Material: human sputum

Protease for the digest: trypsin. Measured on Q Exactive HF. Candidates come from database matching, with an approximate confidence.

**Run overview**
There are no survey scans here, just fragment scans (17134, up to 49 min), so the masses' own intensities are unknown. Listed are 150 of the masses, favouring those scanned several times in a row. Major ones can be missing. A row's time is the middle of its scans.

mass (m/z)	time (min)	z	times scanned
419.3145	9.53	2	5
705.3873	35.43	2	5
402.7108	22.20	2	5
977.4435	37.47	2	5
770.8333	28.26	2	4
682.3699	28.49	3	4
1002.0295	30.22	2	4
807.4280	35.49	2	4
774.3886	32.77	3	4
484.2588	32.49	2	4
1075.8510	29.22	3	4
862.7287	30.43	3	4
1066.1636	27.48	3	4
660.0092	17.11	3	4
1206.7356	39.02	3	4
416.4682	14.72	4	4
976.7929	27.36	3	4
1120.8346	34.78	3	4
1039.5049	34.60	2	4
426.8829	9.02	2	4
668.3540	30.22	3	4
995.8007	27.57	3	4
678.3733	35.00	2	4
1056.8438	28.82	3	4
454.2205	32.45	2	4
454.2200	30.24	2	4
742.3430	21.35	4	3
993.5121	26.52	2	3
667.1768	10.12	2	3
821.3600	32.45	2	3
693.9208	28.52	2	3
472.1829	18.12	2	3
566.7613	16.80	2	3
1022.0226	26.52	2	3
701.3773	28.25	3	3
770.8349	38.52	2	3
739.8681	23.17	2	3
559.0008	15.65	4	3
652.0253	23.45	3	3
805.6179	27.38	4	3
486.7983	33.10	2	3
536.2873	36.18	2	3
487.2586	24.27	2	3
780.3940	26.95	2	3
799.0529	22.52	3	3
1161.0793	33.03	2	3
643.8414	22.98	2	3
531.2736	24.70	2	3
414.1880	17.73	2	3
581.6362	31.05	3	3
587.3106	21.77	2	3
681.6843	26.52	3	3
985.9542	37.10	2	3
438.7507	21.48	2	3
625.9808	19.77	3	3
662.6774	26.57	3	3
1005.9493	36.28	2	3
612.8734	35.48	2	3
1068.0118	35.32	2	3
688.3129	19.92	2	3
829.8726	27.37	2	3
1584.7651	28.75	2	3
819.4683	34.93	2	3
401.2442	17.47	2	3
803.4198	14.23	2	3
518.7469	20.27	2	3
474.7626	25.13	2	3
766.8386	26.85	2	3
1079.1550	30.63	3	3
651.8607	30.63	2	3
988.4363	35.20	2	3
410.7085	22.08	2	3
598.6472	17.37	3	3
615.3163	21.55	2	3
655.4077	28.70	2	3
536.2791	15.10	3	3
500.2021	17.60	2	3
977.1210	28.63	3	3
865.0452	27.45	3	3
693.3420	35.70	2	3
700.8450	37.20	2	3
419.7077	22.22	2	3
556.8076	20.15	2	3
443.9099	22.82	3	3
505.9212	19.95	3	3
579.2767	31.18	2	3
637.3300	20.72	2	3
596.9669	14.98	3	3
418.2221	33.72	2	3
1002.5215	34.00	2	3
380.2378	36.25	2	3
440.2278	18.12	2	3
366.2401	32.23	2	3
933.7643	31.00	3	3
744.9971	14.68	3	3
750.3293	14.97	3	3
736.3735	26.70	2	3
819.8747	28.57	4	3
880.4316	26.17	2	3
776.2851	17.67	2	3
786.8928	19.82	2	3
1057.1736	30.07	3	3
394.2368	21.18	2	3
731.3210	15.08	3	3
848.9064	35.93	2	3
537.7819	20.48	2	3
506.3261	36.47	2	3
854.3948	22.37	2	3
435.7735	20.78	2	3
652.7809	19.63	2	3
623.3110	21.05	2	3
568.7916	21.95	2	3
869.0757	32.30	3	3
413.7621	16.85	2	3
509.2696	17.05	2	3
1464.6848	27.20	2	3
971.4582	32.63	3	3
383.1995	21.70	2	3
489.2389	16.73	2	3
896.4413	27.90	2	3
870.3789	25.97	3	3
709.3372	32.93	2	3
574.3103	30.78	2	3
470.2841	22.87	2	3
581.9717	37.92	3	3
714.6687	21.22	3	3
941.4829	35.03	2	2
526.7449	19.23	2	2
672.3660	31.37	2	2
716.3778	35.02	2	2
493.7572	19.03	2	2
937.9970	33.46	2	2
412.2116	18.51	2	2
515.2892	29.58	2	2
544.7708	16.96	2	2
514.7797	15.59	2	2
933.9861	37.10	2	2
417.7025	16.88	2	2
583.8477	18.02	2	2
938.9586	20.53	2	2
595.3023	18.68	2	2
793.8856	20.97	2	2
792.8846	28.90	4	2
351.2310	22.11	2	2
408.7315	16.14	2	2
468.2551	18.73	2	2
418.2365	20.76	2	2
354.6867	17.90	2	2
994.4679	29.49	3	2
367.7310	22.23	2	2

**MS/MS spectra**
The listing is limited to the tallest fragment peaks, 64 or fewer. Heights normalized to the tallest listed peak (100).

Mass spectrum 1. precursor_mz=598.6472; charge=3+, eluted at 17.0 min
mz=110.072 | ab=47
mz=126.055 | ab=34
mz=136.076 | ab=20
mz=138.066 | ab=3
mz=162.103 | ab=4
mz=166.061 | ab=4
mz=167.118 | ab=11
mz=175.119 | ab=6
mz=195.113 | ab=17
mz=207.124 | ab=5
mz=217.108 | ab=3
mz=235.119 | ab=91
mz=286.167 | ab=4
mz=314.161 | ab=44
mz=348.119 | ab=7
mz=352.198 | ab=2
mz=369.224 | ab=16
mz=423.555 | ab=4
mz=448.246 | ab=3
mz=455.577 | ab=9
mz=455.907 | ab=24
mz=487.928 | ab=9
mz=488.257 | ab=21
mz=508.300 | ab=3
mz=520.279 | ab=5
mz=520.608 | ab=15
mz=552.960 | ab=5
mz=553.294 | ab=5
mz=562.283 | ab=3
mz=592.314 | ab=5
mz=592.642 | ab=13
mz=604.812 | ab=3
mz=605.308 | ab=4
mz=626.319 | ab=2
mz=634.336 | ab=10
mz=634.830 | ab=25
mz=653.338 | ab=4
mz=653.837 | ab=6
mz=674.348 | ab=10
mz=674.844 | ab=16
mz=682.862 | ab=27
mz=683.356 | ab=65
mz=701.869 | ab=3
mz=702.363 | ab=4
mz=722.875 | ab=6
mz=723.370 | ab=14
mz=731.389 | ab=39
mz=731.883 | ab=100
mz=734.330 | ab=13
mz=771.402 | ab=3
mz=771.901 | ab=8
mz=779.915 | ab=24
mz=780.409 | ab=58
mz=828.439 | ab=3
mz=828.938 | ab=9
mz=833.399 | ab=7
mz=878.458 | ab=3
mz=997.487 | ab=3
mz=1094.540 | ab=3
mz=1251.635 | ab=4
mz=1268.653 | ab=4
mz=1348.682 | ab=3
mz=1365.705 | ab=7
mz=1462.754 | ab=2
Match: HPPPPPFQ(deam)NQQRPPR 85%
From: Proline-rich protein 4 (PRR4, Q16378)
Ions assigned: 175.119 (y1); 369.224 (y3); 448.246 (y7++); 1268.653 (y10); 634.830 (y10++); 1365.705 (y11); 683.356 (y11++); 1462.754 (y12); 731.883 (y12++); 488.257 (y12+++); 780.409 (y13++); 520.608 (y13+++); 828.938 (y14++); 552.960 (y14+++); 235.119 (b2); 352.198 (y3-NH3); 508.300 (y4-NH3); 878.458 (y7-NH3); 1251.635 (y10-NH3); 626.319 (y10-NH3++); 1348.682 (y11-NH3); 674.844 (y11-NH3++); 723.370 (y12-NH3++); 771.901 (y13-NH3++); 217.108 (b2-H2O); 314.161 (b3-H2O); 207.124 (a2); 592.642 (p-H2O+++); 167.118 (int PP-CO); 195.113 (int PP); 110.072 (imm. H); 553.294 (y14+++ isotope)

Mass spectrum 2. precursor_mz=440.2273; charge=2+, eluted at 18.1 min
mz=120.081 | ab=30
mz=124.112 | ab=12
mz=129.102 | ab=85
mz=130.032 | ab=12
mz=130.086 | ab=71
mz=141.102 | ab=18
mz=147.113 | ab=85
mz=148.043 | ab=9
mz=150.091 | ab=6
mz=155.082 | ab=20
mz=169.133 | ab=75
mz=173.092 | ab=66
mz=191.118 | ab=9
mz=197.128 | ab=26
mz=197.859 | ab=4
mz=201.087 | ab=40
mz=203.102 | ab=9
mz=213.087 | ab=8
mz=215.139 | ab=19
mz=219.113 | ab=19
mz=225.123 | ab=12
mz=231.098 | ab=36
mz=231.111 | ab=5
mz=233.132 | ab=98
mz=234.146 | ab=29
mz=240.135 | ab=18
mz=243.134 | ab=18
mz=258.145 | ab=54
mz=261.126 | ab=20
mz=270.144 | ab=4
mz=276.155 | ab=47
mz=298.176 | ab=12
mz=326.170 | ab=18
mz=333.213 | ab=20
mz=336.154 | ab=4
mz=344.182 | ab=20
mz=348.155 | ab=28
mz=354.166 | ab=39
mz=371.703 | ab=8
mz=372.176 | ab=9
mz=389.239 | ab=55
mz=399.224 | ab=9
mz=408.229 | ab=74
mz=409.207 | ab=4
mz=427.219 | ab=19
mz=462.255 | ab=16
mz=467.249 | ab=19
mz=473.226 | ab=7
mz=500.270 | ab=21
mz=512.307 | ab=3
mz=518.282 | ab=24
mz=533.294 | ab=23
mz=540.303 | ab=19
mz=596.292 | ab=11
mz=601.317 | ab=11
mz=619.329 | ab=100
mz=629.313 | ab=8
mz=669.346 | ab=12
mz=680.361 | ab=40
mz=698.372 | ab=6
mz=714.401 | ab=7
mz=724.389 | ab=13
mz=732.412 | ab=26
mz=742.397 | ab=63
Match: M(ox)LTELEK 99%
From: Protein S100-A8 (S100A8, P05109)
Ions assigned: 147.113 (y1); 276.155 (y2); 389.239 (y3); 518.282 (y4); 619.329 (y5); 732.412 (y6); 261.126 (b2); 129.102 (y1-H2O); 130.086 (y1-NH3); 258.145 (y2-H2O); 500.270 (y4-H2O); 601.317 (y5-H2O); 714.401 (y6-H2O); 197.128 (b2-CH4SO); 298.176 (b3-CH4SO); 427.219 (b4-CH4SO); 540.303 (b5-CH4SO); 669.346 (b6-CH4SO); 233.132 (a2); 408.229 (p-CH4SO++); 326.170 (int LTE-H2O); 344.182 (int LTE); 354.166 (int ELE-H2O); 372.176 (int ELE); 473.226 (int TELE)

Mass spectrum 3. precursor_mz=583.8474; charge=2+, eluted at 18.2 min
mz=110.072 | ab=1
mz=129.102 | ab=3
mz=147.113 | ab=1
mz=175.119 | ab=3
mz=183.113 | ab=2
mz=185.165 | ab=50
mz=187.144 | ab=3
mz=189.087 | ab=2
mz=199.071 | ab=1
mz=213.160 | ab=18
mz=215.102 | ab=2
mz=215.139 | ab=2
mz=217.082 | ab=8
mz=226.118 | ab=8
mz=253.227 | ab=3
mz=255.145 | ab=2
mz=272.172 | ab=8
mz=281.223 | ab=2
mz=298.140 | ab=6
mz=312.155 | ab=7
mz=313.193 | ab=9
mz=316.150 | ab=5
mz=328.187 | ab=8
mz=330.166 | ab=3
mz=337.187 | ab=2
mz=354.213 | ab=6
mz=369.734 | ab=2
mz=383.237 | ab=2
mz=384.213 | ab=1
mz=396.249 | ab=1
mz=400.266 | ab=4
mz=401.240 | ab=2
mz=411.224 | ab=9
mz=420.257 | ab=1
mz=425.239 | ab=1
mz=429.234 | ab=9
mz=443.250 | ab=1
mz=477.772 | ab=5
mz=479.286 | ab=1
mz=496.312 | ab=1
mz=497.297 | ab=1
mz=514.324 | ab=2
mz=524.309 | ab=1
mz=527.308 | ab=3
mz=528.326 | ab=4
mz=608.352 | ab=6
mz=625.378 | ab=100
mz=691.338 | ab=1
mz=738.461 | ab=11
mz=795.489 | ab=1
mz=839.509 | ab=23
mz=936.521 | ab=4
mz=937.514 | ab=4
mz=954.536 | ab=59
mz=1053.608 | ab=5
Match: LVDTLPQKPR 99%
From: Uteroglobin (SCGB1A1, P11684)
Ions assigned: 175.119 (y1); 272.172 (y2); 400.266 (y3); 528.326 (y4); 625.378 (y5); 313.193 (y5++); 738.461 (y6); 369.734 (y6++); 839.509 (y7); 420.257 (y7++); 954.536 (y8); 477.772 (y8++); 1053.608 (y9); 527.308 (y9++); 213.160 (b2); 328.187 (b3); 429.234 (b4); 255.145 (y2-NH3); 383.237 (y3-NH3); 608.352 (y5-NH3); 936.521 (y8-H2O); 937.514 (y8-NH3); 411.224 (b4-H2O); 524.309 (b5-H2O); 185.165 (a2); 401.240 (a4); 187.144 (int TL-CO); 189.087 (int DT-CO); 199.071 (int DT-H2O); 215.102 (int VD); 215.139 (int TL); 217.082 (int DT); 226.118 (int PQ); 298.140 (int VDT-H2O); 312.155 (int DTL-H2O); 316.150 (int VDT); 330.166 (int DTL); 354.213 (int PQK)

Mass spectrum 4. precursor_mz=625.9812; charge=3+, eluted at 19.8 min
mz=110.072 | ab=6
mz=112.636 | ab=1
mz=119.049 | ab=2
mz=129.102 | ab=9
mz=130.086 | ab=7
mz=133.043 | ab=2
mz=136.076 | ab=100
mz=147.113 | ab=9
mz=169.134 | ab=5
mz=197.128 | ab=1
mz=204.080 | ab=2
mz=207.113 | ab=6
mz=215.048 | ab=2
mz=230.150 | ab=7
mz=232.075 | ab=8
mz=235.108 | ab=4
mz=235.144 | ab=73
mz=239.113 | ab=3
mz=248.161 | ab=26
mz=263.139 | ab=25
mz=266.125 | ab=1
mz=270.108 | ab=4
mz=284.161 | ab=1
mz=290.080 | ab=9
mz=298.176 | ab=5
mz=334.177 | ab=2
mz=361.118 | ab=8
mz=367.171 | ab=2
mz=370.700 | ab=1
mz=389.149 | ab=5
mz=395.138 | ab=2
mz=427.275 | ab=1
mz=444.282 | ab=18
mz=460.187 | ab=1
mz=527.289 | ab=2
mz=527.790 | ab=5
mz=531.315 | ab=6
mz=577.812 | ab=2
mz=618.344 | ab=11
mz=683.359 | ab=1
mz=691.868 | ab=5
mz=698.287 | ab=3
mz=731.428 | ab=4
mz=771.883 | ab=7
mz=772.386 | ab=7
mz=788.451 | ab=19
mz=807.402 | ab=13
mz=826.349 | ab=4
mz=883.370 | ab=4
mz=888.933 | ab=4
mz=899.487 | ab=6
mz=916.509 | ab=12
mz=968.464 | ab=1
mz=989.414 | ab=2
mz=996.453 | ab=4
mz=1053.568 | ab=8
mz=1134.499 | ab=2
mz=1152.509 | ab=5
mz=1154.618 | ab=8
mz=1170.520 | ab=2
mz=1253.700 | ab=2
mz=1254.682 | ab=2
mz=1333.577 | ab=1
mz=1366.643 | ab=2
Match: VYAC(cam)EVTHQGLSSPVTK 99%
From: Immunoglobulin kappa light chain (P0DOX7) (or a close relative)
Ions assigned: 147.113 (y1); 248.161 (y2); 444.282 (y4); 531.315 (y5); 618.344 (y6); 731.428 (y7); 788.451 (y8); 916.509 (y9); 1053.568 (y10); 527.289 (y10++); 1154.618 (y11); 577.812 (y11++); 691.868 (y13++); 771.883 (y14++); 807.402 (y15++); 888.933 (y16++); 263.139 (b2); 334.177 (b3); 129.102 (y1-H2O); 130.086 (y1-NH3); 230.150 (y2-H2O); 899.487 (y9-NH3); 683.359 (y13-NH3++); 235.144 (a2); 169.134 (int PV-CO); 197.128 (int PV); 204.080 (int AC(cam)-CO); 207.113 (int YA-CO); 232.075 (int AC(cam)); 235.108 (int YA); 239.113 (int TH); 266.125 (int HQ); 284.161 (int SPV); 290.080 (int C(cam)E); 298.176 (int PVT); 361.118 (int AC(cam)E); 367.171 (int THQ); 389.149 (int C(cam)EV); 395.138 (int YAC(cam)); 460.187 (int AC(cam)EV); 110.072 (imm. H); 133.043 (imm. C(cam)); 136.076 (imm. Y); 772.386 (y14++ isotope)

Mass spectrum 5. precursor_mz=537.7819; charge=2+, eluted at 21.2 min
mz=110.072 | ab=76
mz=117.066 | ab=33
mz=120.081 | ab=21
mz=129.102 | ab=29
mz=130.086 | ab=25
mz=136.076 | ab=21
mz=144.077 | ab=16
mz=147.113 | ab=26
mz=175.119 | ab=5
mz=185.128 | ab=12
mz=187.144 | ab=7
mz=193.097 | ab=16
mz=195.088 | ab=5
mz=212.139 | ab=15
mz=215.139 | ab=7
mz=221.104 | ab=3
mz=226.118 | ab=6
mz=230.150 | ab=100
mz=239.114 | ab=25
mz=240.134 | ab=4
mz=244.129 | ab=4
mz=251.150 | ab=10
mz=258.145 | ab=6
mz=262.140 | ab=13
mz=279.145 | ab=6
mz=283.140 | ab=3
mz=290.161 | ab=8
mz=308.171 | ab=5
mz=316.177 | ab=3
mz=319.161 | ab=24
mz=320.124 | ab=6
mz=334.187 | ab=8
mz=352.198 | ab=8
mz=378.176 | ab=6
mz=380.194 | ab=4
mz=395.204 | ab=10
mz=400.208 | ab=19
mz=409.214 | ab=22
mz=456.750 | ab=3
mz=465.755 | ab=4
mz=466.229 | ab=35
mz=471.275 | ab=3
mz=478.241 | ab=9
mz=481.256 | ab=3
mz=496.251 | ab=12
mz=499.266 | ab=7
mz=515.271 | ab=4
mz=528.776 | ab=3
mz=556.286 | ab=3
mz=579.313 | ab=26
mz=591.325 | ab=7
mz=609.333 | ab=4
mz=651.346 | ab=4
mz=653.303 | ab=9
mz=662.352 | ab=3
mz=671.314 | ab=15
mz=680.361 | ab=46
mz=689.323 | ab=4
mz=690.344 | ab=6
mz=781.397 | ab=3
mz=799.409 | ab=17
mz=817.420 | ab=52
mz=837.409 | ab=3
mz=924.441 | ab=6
Match: (cam)-SLHTLFGDK 90%
From: Albumin (ALB, P02768)
Ions assigned: 147.113 (y1); 262.140 (y2); 319.161 (y3); 466.229 (y4); 579.313 (y5); 290.161 (y5++); 680.361 (y6); 817.420 (y7); 409.214 (y7++); 465.755 (y8++); 258.145 (b2); 395.204 (b3); 496.251 (b4); 609.333 (b5); 129.102 (y1-H2O); 130.086 (y1-NH3); 244.129 (y2-H2O); 662.352 (y6-H2O); 799.409 (y7-H2O); 400.208 (y7-H2O++); 456.750 (y8-H2O++); 240.134 (b2-H2O); 478.241 (b4-H2O); 591.325 (b5-H2O); 117.066 (a1); 230.150 (a2); 528.776 (p-H2O++); 187.144 (int TL-CO); 215.139 (int TL); 221.104 (int HT-H2O); 239.114 (int HT); 251.150 (int LH); 320.124 (int FGD); 334.187 (int LHT-H2O); 352.198 (int LHT); 499.266 (int HTLF); 110.072 (imm. H); 120.081 (imm. F)

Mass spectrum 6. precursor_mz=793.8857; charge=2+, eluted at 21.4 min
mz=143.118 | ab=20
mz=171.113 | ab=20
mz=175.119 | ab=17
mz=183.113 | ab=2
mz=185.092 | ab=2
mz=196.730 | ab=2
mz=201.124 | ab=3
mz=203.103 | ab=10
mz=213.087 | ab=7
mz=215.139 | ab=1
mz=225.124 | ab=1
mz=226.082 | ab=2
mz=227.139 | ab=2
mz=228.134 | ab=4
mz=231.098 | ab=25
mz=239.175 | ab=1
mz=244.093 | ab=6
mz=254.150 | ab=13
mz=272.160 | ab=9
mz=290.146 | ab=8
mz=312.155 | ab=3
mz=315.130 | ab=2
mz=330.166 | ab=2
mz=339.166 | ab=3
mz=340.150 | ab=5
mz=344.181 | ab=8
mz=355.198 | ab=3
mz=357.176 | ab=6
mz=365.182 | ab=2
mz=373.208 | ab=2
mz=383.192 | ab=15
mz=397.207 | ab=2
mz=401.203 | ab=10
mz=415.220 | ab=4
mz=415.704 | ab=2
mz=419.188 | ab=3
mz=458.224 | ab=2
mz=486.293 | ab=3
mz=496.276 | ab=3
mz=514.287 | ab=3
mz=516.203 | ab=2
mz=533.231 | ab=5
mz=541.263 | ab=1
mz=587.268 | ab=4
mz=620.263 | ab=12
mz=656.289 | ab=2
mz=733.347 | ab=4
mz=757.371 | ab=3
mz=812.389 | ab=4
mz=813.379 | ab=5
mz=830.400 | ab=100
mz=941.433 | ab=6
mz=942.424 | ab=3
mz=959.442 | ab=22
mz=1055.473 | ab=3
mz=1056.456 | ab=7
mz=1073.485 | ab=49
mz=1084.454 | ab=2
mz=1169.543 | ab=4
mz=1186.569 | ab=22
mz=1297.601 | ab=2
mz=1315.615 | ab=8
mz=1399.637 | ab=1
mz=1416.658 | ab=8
Match: AVTELNEPLSNEDR 99%
From: 14-3-3 protein eta (YWHAH, Q04917)
Ions assigned: 175.119 (y1); 290.146 (y2); 419.188 (y3); 533.231 (y4); 620.263 (y5); 733.347 (y6); 830.400 (y7); 415.704 (y7++); 959.442 (y8); 1073.485 (y9); 1186.569 (y10); 1315.615 (y11); 1416.658 (y12); 171.113 (b2); 272.160 (b3); 401.203 (b4); 514.287 (b5); 757.371 (b7); 516.203 (y4-NH3); 812.389 (y7-H2O); 813.379 (y7-NH3); 941.433 (y8-H2O); 942.424 (y8-NH3); 1055.473 (y9-H2O); 1056.456 (y9-NH3); 1169.543 (y10-NH3); 1297.601 (y11-H2O); 1399.637 (y12-NH3); 254.150 (b3-H2O); 383.192 (b4-H2O); 496.276 (b5-H2O); 143.118 (a2); 373.208 (a4); 486.293 (a5); 183.113 (int VT-H2O); 201.124 (int VT); 203.103 (int TE-CO); 213.087 (int TE-H2O); 226.082 (int NE-H2O); 228.134 (int LN); 231.098 (int TE); 244.093 (int NE); 312.155 (int VTE-H2O); 330.166 (int VTE); 339.166 (int ELN-H2O); 344.181 (int TEL); 357.176 (int ELN); 458.224 (int TELN); 541.263 (int PLSNE); 656.289 (int PLSNED)

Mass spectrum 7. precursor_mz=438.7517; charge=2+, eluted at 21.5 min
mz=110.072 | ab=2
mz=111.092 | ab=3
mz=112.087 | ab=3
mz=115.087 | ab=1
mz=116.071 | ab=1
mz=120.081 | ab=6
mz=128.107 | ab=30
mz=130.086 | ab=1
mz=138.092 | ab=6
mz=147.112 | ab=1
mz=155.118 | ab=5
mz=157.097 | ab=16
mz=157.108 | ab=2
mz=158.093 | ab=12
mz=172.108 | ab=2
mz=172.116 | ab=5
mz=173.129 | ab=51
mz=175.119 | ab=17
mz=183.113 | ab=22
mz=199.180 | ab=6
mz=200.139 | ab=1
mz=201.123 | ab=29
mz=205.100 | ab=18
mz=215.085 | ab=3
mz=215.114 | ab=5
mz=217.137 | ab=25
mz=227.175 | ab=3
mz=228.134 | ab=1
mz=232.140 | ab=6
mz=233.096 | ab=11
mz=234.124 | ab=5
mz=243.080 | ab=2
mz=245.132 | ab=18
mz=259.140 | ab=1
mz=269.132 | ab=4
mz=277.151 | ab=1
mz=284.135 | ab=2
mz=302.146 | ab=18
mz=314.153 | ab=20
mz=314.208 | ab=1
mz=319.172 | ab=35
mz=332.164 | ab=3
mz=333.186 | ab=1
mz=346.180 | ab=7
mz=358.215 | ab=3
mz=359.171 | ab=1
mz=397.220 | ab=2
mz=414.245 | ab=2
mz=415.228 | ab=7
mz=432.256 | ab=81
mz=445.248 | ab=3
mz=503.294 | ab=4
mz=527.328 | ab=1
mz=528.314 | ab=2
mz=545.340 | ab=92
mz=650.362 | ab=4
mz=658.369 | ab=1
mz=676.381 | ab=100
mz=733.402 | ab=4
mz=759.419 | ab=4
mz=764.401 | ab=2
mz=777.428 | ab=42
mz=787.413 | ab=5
Match: VTMLISGR 99%
From: Lipocalin-1 (LCN1, P31025)
Ions assigned: 175.119 (y1); 232.140 (y2); 319.172 (y3); 432.256 (y4); 545.340 (y5); 676.381 (y6); 777.428 (y7); 201.123 (b2); 332.164 (b3); 445.248 (b4); 157.108 (y1-H2O); 158.093 (y1-NH3); 215.114 (y2-NH3); 302.146 (y3-NH3); 414.245 (y4-H2O); 415.228 (y4-NH3); 527.328 (y5-H2O); 528.314 (y5-NH3); 658.369 (y6-H2O); 759.419 (y7-H2O); 183.113 (b2-H2O); 314.153 (b3-H2O); 173.129 (a2); 199.180 (int LI-CO); 205.100 (int TM-CO); 215.085 (int TM-H2O); 217.137 (int ML-CO); 227.175 (int LI); 233.096 (int TM); 245.132 (int ML); 314.208 (int LIS); 346.180 (int TML); 358.215 (int MLI); 112.087 (imm. R-NH3)

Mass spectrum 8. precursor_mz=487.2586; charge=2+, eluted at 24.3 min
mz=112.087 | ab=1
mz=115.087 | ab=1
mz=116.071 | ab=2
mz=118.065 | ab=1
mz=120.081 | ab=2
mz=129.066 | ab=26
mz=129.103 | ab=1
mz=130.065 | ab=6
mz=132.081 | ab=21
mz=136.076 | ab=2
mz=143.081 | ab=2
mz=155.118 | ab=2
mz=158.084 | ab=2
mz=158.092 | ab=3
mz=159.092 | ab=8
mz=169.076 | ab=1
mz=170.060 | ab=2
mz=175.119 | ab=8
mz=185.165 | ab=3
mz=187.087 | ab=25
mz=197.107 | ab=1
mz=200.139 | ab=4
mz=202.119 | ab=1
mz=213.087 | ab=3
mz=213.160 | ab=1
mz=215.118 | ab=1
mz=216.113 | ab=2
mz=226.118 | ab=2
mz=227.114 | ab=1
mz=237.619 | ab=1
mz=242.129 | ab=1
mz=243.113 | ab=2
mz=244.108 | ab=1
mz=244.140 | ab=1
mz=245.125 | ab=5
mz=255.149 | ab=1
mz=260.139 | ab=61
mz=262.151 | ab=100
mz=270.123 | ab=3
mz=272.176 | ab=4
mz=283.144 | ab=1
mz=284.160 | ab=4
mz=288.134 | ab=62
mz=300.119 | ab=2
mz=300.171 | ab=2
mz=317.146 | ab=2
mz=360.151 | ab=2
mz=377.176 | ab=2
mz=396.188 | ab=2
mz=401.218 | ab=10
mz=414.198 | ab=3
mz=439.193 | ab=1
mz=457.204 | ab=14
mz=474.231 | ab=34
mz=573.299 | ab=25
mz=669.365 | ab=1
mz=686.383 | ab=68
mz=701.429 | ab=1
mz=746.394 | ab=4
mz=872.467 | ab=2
Match: TWLVPDSR 99%
From: Mucin-5B (MUC5B, Q9HC84)
Ions assigned: 175.119 (y1); 262.151 (y2); 377.176 (y3); 474.231 (y4); 237.619 (y4++); 573.299 (y5); 686.383 (y6); 872.467 (y7); 288.134 (b2); 401.218 (b3); 158.092 (y1-NH3); 244.140 (y2-H2O); 245.125 (y2-NH3); 360.151 (y3-NH3); 457.204 (y4-NH3); 270.123 (b2-H2O); 260.139 (a2); 185.165 (int LV-CO); 213.087 (int PD); 213.160 (int LV); 272.176 (int WL-CO); 300.119 (int PDS); 300.171 (int WL); 112.087 (imm. R-NH3); 159.092 (imm. W)

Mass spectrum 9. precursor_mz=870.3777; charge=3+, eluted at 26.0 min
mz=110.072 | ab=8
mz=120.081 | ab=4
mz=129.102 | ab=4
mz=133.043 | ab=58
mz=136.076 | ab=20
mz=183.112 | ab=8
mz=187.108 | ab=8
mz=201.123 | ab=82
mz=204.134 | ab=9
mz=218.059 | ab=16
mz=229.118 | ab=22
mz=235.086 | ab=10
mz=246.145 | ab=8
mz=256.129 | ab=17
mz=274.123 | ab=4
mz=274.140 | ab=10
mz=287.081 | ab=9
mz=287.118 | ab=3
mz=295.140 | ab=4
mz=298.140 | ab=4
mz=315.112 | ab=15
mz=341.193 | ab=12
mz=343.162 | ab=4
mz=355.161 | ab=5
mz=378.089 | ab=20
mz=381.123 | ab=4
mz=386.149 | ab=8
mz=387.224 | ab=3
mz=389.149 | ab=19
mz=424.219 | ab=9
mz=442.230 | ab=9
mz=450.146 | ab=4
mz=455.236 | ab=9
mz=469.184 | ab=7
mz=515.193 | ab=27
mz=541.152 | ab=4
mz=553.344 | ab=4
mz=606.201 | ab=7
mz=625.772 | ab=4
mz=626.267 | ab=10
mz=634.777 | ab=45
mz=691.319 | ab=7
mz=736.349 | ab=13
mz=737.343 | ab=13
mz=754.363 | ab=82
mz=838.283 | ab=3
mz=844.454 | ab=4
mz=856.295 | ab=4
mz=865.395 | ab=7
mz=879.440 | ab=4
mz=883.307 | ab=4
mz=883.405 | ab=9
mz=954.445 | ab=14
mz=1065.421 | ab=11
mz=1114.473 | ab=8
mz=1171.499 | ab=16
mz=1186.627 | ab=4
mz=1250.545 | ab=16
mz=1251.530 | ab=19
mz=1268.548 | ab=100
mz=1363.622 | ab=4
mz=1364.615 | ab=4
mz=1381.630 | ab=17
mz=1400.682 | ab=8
Match: DLC(cam)GC(cam)YSVSSVLPGC(cam)AEPW(ox)NHGK 65%; alternatively DLC(cam)GC(cam)YSVSSVLPGC(cam)AEP(ox)WNHGK 5%
From: Immunoglobulin heavy constant alpha 1 (IGHA1, P01876), if the peptide is right
Ions assigned for the leading candidate: 204.134 (y2); 341.193 (y3); 455.236 (y4); 754.363 (y6); 883.405 (y7); 954.445 (y8); 1114.473 (y9); 1171.499 (y10); 1268.548 (y11); 634.777 (y11++); 1381.630 (y12); 691.319 (y12++); 229.118 (b2); 389.149 (b3); 606.201 (b5); 856.295 (b7); 129.102 (y1-H2O); 187.108 (y2-NH3); 737.343 (y6-NH3); 865.395 (y7-H2O); 1250.545 (y11-H2O); 1251.530 (y11-NH3); 625.772 (y11-H2O++); 626.267 (y11-NH3++); 1363.622 (y12-H2O); 1364.615 (y12-NH3); 838.283 (b7-H2O); 201.123 (a2); 218.059 (int C(cam)G); 256.129 (int SVS-H2O); 274.123 (int LC(cam)); 274.140 (int SVS); 298.140 (int AEP); 315.112 (int PGC(cam)); 378.089 (int C(cam)GC(cam)); 381.123 (int GC(cam)Y); 386.149 (int PGC(cam)A); 387.224 (int SSVL); 515.193 (int PGC(cam)AE); 541.152 (int C(cam)GC(cam)Y); 110.072 (imm. H); 133.043 (imm. C(cam)); 136.076 (imm. Y)

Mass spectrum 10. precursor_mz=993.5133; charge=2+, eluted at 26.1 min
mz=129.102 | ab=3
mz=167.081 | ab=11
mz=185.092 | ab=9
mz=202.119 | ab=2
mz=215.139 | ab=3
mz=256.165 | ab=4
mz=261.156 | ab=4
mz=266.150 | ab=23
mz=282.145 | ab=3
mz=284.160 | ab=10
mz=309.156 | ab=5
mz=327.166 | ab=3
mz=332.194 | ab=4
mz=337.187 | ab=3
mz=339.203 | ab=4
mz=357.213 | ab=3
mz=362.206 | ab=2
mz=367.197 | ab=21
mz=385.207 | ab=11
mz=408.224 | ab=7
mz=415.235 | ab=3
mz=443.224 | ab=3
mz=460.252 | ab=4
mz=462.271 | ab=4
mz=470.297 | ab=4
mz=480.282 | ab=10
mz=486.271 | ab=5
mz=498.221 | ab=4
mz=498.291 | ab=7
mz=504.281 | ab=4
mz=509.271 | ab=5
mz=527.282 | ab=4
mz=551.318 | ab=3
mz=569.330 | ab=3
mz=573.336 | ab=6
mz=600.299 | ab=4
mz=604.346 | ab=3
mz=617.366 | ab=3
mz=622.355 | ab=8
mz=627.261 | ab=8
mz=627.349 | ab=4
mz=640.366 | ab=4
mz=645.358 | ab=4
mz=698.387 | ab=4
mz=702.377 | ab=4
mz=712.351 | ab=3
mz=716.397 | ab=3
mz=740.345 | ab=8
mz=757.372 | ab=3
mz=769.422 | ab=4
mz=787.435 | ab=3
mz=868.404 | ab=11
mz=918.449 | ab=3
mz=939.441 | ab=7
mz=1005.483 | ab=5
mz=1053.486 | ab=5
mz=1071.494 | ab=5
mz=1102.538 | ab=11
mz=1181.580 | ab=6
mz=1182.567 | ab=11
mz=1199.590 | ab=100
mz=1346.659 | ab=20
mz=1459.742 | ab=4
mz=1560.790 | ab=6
Match: AAPSVTLFPPSSEELQANK 99%
From: Immunoglobulin lambda constant 2 (IGLC2, P0DOY2) (or a close relative)
Ions assigned: 261.156 (y2); 332.194 (y3); 460.252 (y4); 573.336 (y5); 702.377 (y6); 918.449 (y8); 1005.483 (y9); 1102.538 (y10); 1199.590 (y11); 600.299 (y11++); 1346.659 (y12); 1459.742 (y13); 1560.790 (y14); 327.166 (b4); 527.282 (b6); 640.366 (b7); 787.435 (b8); 129.102 (y1-H2O); 443.224 (y4-NH3); 1181.580 (y11-H2O); 1182.567 (y11-NH3); 309.156 (b4-H2O); 408.224 (b5-H2O); 509.271 (b6-H2O); 622.355 (b7-H2O); 769.422 (b8-H2O); 167.081 (int PS-H2O); 185.092 (int PS); 215.139 (int TL); 266.150 (int PSV-H2O); 282.145 (int PPS); 284.160 (int PSV); 362.206 (int TLF); 385.207 (int PSVT); 498.221 (int PPSSE); 498.291 (int PSVTL); 627.261 (int PPSSEE); 645.358 (int PSVTLF)

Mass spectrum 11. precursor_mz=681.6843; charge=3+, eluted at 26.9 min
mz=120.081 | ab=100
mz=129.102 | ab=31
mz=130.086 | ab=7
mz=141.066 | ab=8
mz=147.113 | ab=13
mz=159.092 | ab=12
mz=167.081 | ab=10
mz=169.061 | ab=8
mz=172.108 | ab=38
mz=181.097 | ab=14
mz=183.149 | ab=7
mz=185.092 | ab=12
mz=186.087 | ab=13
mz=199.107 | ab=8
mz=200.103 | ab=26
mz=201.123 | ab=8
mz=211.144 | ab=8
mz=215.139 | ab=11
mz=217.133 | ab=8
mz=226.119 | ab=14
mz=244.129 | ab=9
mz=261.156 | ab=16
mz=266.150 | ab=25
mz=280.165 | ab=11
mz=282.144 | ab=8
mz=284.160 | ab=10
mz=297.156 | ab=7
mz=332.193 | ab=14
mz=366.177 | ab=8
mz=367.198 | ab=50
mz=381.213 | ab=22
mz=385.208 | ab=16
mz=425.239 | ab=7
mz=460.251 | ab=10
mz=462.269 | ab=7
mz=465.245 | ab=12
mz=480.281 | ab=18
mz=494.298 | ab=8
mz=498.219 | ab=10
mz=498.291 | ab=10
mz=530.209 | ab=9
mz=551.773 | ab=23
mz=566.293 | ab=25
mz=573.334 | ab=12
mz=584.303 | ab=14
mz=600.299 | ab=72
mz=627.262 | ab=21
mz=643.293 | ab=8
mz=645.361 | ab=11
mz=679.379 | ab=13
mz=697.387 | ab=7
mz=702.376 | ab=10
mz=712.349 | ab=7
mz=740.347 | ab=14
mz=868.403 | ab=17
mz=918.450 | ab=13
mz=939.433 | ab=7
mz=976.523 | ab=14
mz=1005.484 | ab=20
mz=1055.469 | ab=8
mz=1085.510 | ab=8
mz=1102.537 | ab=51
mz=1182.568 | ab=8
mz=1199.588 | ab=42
Match: ANPTVTLFPPSSEELQANK 99%
From: Immunoglobulin lambda-1 light chain (P0DOX8) (or a close relative)
Ions assigned: 147.113 (y1); 261.156 (y2); 332.193 (y3); 460.251 (y4); 573.334 (y5); 702.376 (y6); 918.450 (y8); 1005.484 (y9); 1102.537 (y10); 551.773 (y10++); 1199.588 (y11); 600.299 (y11++); 186.087 (b2); 584.303 (b6); 697.387 (b7); 129.102 (y1-H2O); 130.086 (y1-NH3); 244.129 (y2-NH3); 1085.510 (y10-NH3); 1182.568 (y11-NH3); 169.061 (b2-NH3); 366.177 (b4-H2O); 465.245 (b5-H2O); 566.293 (b6-H2O); 679.379 (b7-H2O); 167.081 (int PS-H2O); 172.108 (int QA-CO); 181.097 (int PT-H2O); 185.092 (int PS); 199.107 (int PT); 200.103 (int QA); 201.123 (int TV); 215.139 (int TL); 282.144 (int PPS); 498.219 (int PPSSE); 530.209 (int PSSEE); 627.262 (int PPSSEE); 643.293 (int PSSEEL); 120.081 (imm. F)

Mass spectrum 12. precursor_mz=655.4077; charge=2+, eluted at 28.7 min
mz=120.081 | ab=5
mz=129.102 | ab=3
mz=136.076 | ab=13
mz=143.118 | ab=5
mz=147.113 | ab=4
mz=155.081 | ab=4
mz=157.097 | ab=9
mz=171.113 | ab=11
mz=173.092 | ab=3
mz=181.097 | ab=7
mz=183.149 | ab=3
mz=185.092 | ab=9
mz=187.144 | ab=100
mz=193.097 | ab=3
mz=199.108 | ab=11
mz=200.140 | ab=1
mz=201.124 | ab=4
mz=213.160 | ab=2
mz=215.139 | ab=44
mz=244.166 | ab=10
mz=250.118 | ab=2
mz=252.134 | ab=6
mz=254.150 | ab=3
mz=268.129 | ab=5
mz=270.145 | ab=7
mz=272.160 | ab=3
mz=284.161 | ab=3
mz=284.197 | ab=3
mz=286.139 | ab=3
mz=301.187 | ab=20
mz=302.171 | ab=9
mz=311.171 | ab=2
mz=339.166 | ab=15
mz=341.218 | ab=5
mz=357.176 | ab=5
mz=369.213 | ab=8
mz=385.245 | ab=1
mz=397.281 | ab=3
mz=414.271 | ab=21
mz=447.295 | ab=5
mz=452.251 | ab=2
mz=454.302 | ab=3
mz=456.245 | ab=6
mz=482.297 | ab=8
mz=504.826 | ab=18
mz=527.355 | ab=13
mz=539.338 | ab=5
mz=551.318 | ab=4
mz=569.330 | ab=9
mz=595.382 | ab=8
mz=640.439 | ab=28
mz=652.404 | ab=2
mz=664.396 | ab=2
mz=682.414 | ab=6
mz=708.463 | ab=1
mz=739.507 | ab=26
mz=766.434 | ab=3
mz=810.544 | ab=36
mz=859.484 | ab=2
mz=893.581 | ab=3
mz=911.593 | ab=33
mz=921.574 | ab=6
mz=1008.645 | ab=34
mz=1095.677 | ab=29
Match: TLSPTAVLILGPK 99%
From: BPI fold-containing family B member 1 (BPIFB1, Q8TDL5)
Ions assigned: 147.113 (y1); 244.166 (y2); 301.187 (y3); 414.271 (y4); 527.355 (y5); 640.439 (y6); 739.507 (y7); 810.544 (y8); 911.593 (y9); 1008.645 (y10); 504.826 (y10++); 1095.677 (y11); 215.139 (b2); 302.171 (b3); 129.102 (y1-H2O); 893.581 (y9-H2O); 447.295 (y9-H2O++); 539.338 (y11-H2O++); 284.161 (b3-H2O); 187.144 (a2); 143.118 (int AV-CO); 155.081 (int GP); 157.097 (int SP-CO); 171.113 (int AV); 173.092 (int TA); 181.097 (int PT-H2O); 185.092 (int SP); 199.108 (int PT); 201.124 (int LS); 213.160 (int VL); 252.134 (int PTA-H2O); 254.150 (int TAV-H2O); 268.129 (int SPT-H2O); 270.145 (int PTA); 272.160 (int TAV); 284.197 (int AVL); 286.139 (int SPT); 357.176 (int SPTA); 369.213 (int PTAV); 385.245 (int TAVL); 397.281 (int AVLI); 482.297 (int PTAVL); 595.382 (int PTAVLI)

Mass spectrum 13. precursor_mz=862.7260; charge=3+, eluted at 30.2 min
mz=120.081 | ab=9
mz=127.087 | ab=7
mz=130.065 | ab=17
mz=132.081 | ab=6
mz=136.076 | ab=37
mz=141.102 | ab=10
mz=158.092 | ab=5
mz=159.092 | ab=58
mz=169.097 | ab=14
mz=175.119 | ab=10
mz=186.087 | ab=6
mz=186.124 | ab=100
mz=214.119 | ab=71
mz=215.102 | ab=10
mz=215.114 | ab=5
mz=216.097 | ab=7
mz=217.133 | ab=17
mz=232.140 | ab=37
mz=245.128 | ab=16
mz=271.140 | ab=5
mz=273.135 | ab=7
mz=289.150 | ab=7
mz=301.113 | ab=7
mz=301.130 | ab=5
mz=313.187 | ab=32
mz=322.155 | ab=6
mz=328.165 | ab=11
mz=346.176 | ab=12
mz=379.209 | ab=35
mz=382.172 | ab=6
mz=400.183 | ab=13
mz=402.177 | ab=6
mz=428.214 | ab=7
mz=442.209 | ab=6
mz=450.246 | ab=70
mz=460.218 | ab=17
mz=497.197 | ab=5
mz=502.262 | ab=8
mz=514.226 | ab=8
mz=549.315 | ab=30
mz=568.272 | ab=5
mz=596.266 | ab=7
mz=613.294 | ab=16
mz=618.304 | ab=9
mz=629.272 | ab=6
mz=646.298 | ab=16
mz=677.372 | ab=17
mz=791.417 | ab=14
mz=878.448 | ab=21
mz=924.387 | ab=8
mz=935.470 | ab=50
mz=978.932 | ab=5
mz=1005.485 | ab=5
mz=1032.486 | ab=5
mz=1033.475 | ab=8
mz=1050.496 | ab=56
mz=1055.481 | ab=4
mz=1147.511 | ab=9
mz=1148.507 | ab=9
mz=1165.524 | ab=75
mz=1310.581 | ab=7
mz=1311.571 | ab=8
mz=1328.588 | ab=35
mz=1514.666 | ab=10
Match: NVVDGQPFTNWYDN(deam)GSNQVAFGR 99%
From: Alpha-amylase 1A (AMY1A, P0DUB6) (or a close relative)
Ions assigned: 175.119 (y1); 232.140 (y2); 379.209 (y3); 450.246 (y4); 549.315 (y5); 677.372 (y6); 791.417 (y7); 878.448 (y8); 935.470 (y9); 1050.496 (y10); 1165.524 (y11); 1328.588 (y12); 1514.666 (y13); 214.119 (b2); 313.187 (b3); 428.214 (b4); 613.294 (b6); 158.092 (y1-NH3); 215.114 (y2-NH3); 1032.486 (y10-H2O); 1033.475 (y10-NH3); 1147.511 (y11-H2O); 1148.507 (y11-NH3); 1310.581 (y12-H2O); 1311.571 (y12-NH3); 978.932 (y17-NH3++); 596.266 (b6-NH3); 1055.481 (b10-NH3); 186.124 (a2); 186.087 (int GQ); 215.102 (int VD); 216.097 (int TN); 217.133 (int PF-CO); 245.128 (int PF); 273.135 (int NW-CO); 301.113 (int DGQ); 301.130 (int NW); 328.165 (int PFT-H2O); 346.176 (int PFT); 400.183 (int VDGQ); 402.177 (int TNW); 460.218 (int PFTN); 646.298 (int PFTNW); 120.081 (imm. F); 136.076 (imm. Y); 159.092 (imm. W)

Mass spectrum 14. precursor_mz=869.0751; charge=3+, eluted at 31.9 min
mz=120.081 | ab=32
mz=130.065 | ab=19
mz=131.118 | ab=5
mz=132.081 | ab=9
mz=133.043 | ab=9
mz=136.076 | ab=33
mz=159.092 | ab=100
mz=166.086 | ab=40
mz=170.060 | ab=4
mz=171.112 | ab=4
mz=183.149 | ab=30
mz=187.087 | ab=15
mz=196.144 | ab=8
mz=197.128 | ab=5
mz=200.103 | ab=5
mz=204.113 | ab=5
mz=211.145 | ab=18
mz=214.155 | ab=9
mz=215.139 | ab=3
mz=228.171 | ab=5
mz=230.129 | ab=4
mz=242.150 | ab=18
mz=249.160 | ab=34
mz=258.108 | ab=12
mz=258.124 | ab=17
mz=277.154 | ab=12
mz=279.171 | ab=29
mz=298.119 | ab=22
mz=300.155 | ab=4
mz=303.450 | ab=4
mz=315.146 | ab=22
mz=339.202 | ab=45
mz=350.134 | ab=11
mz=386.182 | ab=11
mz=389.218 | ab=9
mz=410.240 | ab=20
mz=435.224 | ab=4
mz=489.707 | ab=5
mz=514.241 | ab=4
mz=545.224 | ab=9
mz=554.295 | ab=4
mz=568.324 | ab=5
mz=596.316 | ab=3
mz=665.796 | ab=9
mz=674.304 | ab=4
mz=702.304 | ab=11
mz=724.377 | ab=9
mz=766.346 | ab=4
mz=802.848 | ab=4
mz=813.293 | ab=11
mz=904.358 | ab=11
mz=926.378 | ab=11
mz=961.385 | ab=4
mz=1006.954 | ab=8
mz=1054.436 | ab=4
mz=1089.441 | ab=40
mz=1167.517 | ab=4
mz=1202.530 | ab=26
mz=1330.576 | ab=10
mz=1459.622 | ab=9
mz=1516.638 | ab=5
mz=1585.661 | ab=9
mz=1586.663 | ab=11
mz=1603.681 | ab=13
Match: YLC(cam)GAHSDGQLQEGSPIQAWQLF 99%
From: Polymeric immunoglobulin receptor (PIGR, P01833)
Ions assigned: 166.086 (y1); 279.171 (y2); 277.154 (b2); 702.304 (b6); 904.358 (b8); 961.385 (b9); 1089.441 (b10); 545.224 (b10++); 1202.530 (b11); 1330.576 (b12); 665.796 (b12++); 1459.622 (b13); 1516.638 (b14); 1603.681 (b15); 1006.954 (b19++); 389.218 (y3-H2O); 1585.661 (b15-H2O); 1586.663 (b15-NH3); 249.160 (a2); 674.304 (a6); 183.149 (int PI-CO); 200.103 (int QA); 211.145 (int PI); 214.155 (int QL-CO); 230.129 (int AW-CO); 242.150 (int QL); 258.108 (int QE); 258.124 (int AW); 315.146 (int WQ); 339.202 (int PIQ); 386.182 (int QAW); 410.240 (int PIQA); 514.241 (int QAWQ); 596.316 (int PIQAW); 724.377 (int PIQAWQ); 120.081 (imm. F); 133.043 (imm. C(cam)); 136.076 (imm. Y); 159.092 (imm. W)

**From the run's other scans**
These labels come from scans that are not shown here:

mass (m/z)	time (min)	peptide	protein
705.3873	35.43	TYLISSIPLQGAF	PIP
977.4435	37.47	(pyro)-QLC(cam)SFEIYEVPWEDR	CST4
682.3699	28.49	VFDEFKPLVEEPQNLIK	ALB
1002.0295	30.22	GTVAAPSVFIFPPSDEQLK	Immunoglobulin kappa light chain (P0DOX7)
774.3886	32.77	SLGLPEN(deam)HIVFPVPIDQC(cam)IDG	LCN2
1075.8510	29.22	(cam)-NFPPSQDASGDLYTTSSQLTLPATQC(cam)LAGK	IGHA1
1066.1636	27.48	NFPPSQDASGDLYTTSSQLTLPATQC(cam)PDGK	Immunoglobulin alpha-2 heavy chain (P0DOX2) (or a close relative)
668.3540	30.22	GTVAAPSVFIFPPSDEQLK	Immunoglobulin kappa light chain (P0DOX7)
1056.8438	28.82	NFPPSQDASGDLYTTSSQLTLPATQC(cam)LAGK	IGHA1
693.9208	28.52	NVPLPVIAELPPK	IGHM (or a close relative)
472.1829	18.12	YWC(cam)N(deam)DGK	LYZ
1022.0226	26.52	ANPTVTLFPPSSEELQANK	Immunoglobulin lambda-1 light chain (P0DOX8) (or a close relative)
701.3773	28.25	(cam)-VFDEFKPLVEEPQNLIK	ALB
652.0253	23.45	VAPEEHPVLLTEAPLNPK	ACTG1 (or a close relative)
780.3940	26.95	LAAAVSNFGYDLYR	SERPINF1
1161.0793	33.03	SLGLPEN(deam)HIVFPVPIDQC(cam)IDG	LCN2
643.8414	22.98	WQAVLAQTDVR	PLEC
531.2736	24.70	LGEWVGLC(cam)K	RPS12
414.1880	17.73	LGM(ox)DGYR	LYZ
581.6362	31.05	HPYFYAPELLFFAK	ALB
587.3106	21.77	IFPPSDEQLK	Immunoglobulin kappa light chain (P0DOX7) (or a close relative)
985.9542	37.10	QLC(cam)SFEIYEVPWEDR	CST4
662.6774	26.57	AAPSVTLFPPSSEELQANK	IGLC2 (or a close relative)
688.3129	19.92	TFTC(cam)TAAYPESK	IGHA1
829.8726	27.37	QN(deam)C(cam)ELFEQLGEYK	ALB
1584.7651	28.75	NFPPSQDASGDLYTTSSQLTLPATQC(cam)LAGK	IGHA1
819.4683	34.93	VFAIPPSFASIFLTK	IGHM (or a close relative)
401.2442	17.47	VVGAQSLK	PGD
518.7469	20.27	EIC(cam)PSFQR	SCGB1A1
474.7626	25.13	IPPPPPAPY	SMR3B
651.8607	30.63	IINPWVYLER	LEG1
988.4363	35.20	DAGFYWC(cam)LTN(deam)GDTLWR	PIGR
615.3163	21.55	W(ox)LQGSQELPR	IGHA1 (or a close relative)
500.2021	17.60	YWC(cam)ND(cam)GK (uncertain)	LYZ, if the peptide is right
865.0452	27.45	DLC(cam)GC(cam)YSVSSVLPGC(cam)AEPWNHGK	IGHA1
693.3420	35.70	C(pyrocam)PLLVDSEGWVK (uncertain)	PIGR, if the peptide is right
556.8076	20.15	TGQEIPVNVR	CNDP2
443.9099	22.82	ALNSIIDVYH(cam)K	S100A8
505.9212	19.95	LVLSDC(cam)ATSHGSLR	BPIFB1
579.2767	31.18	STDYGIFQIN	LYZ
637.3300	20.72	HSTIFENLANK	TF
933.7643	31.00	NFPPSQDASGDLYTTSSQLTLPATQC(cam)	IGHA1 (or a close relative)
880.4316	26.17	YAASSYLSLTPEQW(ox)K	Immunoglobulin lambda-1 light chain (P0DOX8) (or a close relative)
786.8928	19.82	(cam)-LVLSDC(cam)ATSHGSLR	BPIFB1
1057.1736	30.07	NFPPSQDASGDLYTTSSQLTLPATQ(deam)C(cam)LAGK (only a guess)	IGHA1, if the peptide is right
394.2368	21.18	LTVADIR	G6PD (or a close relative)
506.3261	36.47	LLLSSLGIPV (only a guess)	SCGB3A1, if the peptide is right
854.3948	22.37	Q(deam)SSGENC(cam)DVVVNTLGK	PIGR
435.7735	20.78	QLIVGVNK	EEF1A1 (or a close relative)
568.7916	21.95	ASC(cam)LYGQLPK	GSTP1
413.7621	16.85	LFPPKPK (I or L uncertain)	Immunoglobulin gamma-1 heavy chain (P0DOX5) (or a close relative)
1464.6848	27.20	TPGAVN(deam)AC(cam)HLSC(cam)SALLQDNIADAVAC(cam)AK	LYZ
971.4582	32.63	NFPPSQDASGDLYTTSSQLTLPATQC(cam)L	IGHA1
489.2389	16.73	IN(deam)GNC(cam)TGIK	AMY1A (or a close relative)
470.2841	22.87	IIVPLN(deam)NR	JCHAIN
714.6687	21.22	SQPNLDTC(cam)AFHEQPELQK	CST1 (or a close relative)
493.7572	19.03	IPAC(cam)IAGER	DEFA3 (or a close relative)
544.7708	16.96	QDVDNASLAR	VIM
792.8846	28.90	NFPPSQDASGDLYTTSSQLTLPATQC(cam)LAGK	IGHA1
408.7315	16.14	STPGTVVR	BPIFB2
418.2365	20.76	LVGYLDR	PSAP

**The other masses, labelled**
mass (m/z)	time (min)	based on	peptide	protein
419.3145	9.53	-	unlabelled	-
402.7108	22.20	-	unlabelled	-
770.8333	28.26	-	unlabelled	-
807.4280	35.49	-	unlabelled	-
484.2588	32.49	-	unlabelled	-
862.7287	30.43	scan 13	NVVDGQPFTNWYDN(deam)GSNQVAFGR	AMY1A (or a close relative)
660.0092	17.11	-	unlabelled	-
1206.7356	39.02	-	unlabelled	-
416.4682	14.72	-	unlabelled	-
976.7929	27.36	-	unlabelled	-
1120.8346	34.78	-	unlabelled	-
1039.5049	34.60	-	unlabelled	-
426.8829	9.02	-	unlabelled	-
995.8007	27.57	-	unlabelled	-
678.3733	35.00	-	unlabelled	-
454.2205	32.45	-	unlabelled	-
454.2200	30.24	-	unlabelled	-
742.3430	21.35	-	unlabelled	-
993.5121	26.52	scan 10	AAPSVTLFPPSSEELQANK	IGLC2 (or a close relative)
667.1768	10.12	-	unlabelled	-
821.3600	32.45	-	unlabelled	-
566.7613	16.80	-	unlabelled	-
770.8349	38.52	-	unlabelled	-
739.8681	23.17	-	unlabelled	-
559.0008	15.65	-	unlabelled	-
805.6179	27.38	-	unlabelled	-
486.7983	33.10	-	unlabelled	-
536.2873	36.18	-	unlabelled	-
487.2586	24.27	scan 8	TWLVPDSR	MUC5B
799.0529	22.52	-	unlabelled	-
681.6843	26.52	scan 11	ANPTVTLFPPSSEELQANK	Immunoglobulin lambda-1 light chain (P0DOX8) (or a close relative)
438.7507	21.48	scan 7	VTMLISGR	LCN1
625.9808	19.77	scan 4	VYAC(cam)EVTHQGLSSPVTK	Immunoglobulin kappa light chain (P0DOX7) (or a close relative)
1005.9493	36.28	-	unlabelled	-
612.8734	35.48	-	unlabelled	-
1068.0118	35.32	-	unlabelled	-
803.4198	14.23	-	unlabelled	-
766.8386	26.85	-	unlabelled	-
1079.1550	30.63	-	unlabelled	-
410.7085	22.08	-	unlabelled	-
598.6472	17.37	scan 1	HPPPPPFQ(deam)NQQRPPR	PRR4
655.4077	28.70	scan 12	TLSPTAVLILGPK	BPIFB1
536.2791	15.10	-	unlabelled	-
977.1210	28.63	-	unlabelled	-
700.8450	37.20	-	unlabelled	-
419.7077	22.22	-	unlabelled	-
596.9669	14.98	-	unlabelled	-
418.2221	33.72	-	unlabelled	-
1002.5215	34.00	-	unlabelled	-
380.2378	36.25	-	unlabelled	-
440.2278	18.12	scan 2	M(ox)LTELEK	S100A8
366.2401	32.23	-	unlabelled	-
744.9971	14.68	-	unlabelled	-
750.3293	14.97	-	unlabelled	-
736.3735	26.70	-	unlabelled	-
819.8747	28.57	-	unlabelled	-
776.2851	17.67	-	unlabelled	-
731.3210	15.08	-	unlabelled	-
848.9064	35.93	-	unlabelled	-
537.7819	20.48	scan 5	(cam)-SLHTLFGDK	ALB
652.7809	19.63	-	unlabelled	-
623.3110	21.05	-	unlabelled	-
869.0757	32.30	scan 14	YLC(cam)GAHSDGQLQEGSPIQAWQLF	PIGR
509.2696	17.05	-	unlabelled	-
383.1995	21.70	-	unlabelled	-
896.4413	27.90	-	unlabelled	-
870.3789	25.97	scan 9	DLC(cam)GC(cam)YSVSSVLPGC(cam)AEPW(ox)NHGK (uncertain)	IGHA1, if the peptide is right
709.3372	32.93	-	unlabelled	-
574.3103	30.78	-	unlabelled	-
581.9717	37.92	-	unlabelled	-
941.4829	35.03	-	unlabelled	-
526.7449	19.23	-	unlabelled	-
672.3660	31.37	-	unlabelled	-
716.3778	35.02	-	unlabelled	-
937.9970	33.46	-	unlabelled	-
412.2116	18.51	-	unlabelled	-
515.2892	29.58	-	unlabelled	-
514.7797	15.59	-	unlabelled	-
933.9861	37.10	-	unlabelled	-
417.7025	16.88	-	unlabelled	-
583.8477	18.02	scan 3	LVDTLPQKPR	SCGB1A1
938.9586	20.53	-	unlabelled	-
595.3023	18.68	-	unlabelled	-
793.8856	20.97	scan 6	AVTELNEPLSNEDR	YWHAH
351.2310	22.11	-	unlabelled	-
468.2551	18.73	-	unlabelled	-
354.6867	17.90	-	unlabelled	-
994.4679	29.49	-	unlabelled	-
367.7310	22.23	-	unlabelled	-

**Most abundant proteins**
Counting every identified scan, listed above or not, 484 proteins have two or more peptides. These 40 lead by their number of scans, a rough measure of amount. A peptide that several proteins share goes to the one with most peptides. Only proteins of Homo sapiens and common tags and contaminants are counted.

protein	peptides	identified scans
Albumin (ALB, P02768)	120	264
Mucin-5B (MUC5B, Q9HC84)	146	230
Mucin-5AC (MUC5AC, P98088)	146	216
Alpha-amylase 1A (AMY1A, P0DUB6)	69	156
Immunoglobulin heavy constant alpha 1 (IGHA1, P01876)	57	152
IgGFc-binding protein (FCGBP, Q9Y6R7)	102	150
Polymeric immunoglobulin receptor (PIGR, P01833)	66	148
Lactotransferrin (LTF, P02788)	63	98
Actin, cytoplasmic 2 (ACTG1, P63261)	46	95
BPI fold-containing family B member 1 (BPIFB1, Q8TDL5)	49	86
Complement C3 (C3, P01024)	67	81
Serotransferrin (TF, P02787)	51	79
Lysozyme C (LYZ, P61626)	31	77
Filamin-A (FLNA, P21333)	64	71
Vimentin (VIM, P08670)	39	71
Immunoglobulin kappa light chain (P0DOX7)	24	71
Immunoglobulin gamma-1 heavy chain (P0DOX5)	24	53
Complement C4-A (C4A, P0C0L4)	40	47
Alpha-actinin-1 (ACTN1, P12814)	39	47
Plastin-2 (LCP1, P13796)	27	47
Pulmonary surfactant-associated protein B (SFTPB, P07988)	29	45
Immunoglobulin lambda-1 light chain (P0DOX8) (or a close relative)	15	45
Cystatin-SN (CST1, P01037)	23	43
Gelsolin (GSN, P06396)	28	40
Ceruloplasmin (CP, P00450)	28	40
Immunoglobulin J chain (JCHAIN, P01591)	22	40
Uteroglobin (SCGB1A1, P11684)	13	37
Immunoglobulin heavy constant mu (IGHM, P01871)	18	36
Protein S100-A9 (S100A9, P06702)	11	36
Pyruvate kinase PKM (PKM, P14618)	26	35
Immunoglobulin alpha-2 heavy chain (P0DOX2)	20	35
Transketolase (TKT, P29401)	24	32
Galectin-3-binding protein (LGALS3BP, Q08380)	21	32
Heat shock protein HSP 90-alpha (HSP90AA1, P07900)	24	31
Leukotriene A-4 hydrolase (LTA4H, P09960)	22	31
Zinc-alpha-2-glycoprotein (AZGP1, P25311)	16	31
Glyceraldehyde-3-phosphate dehydrogenase (GAPDH, P04406)	20	29
Plectin (PLEC, Q15149)	28	28
Matrix metalloproteinase-9 (MMP9, P14780)	21	28
Myeloperoxidase (MPO, P05164)	20	28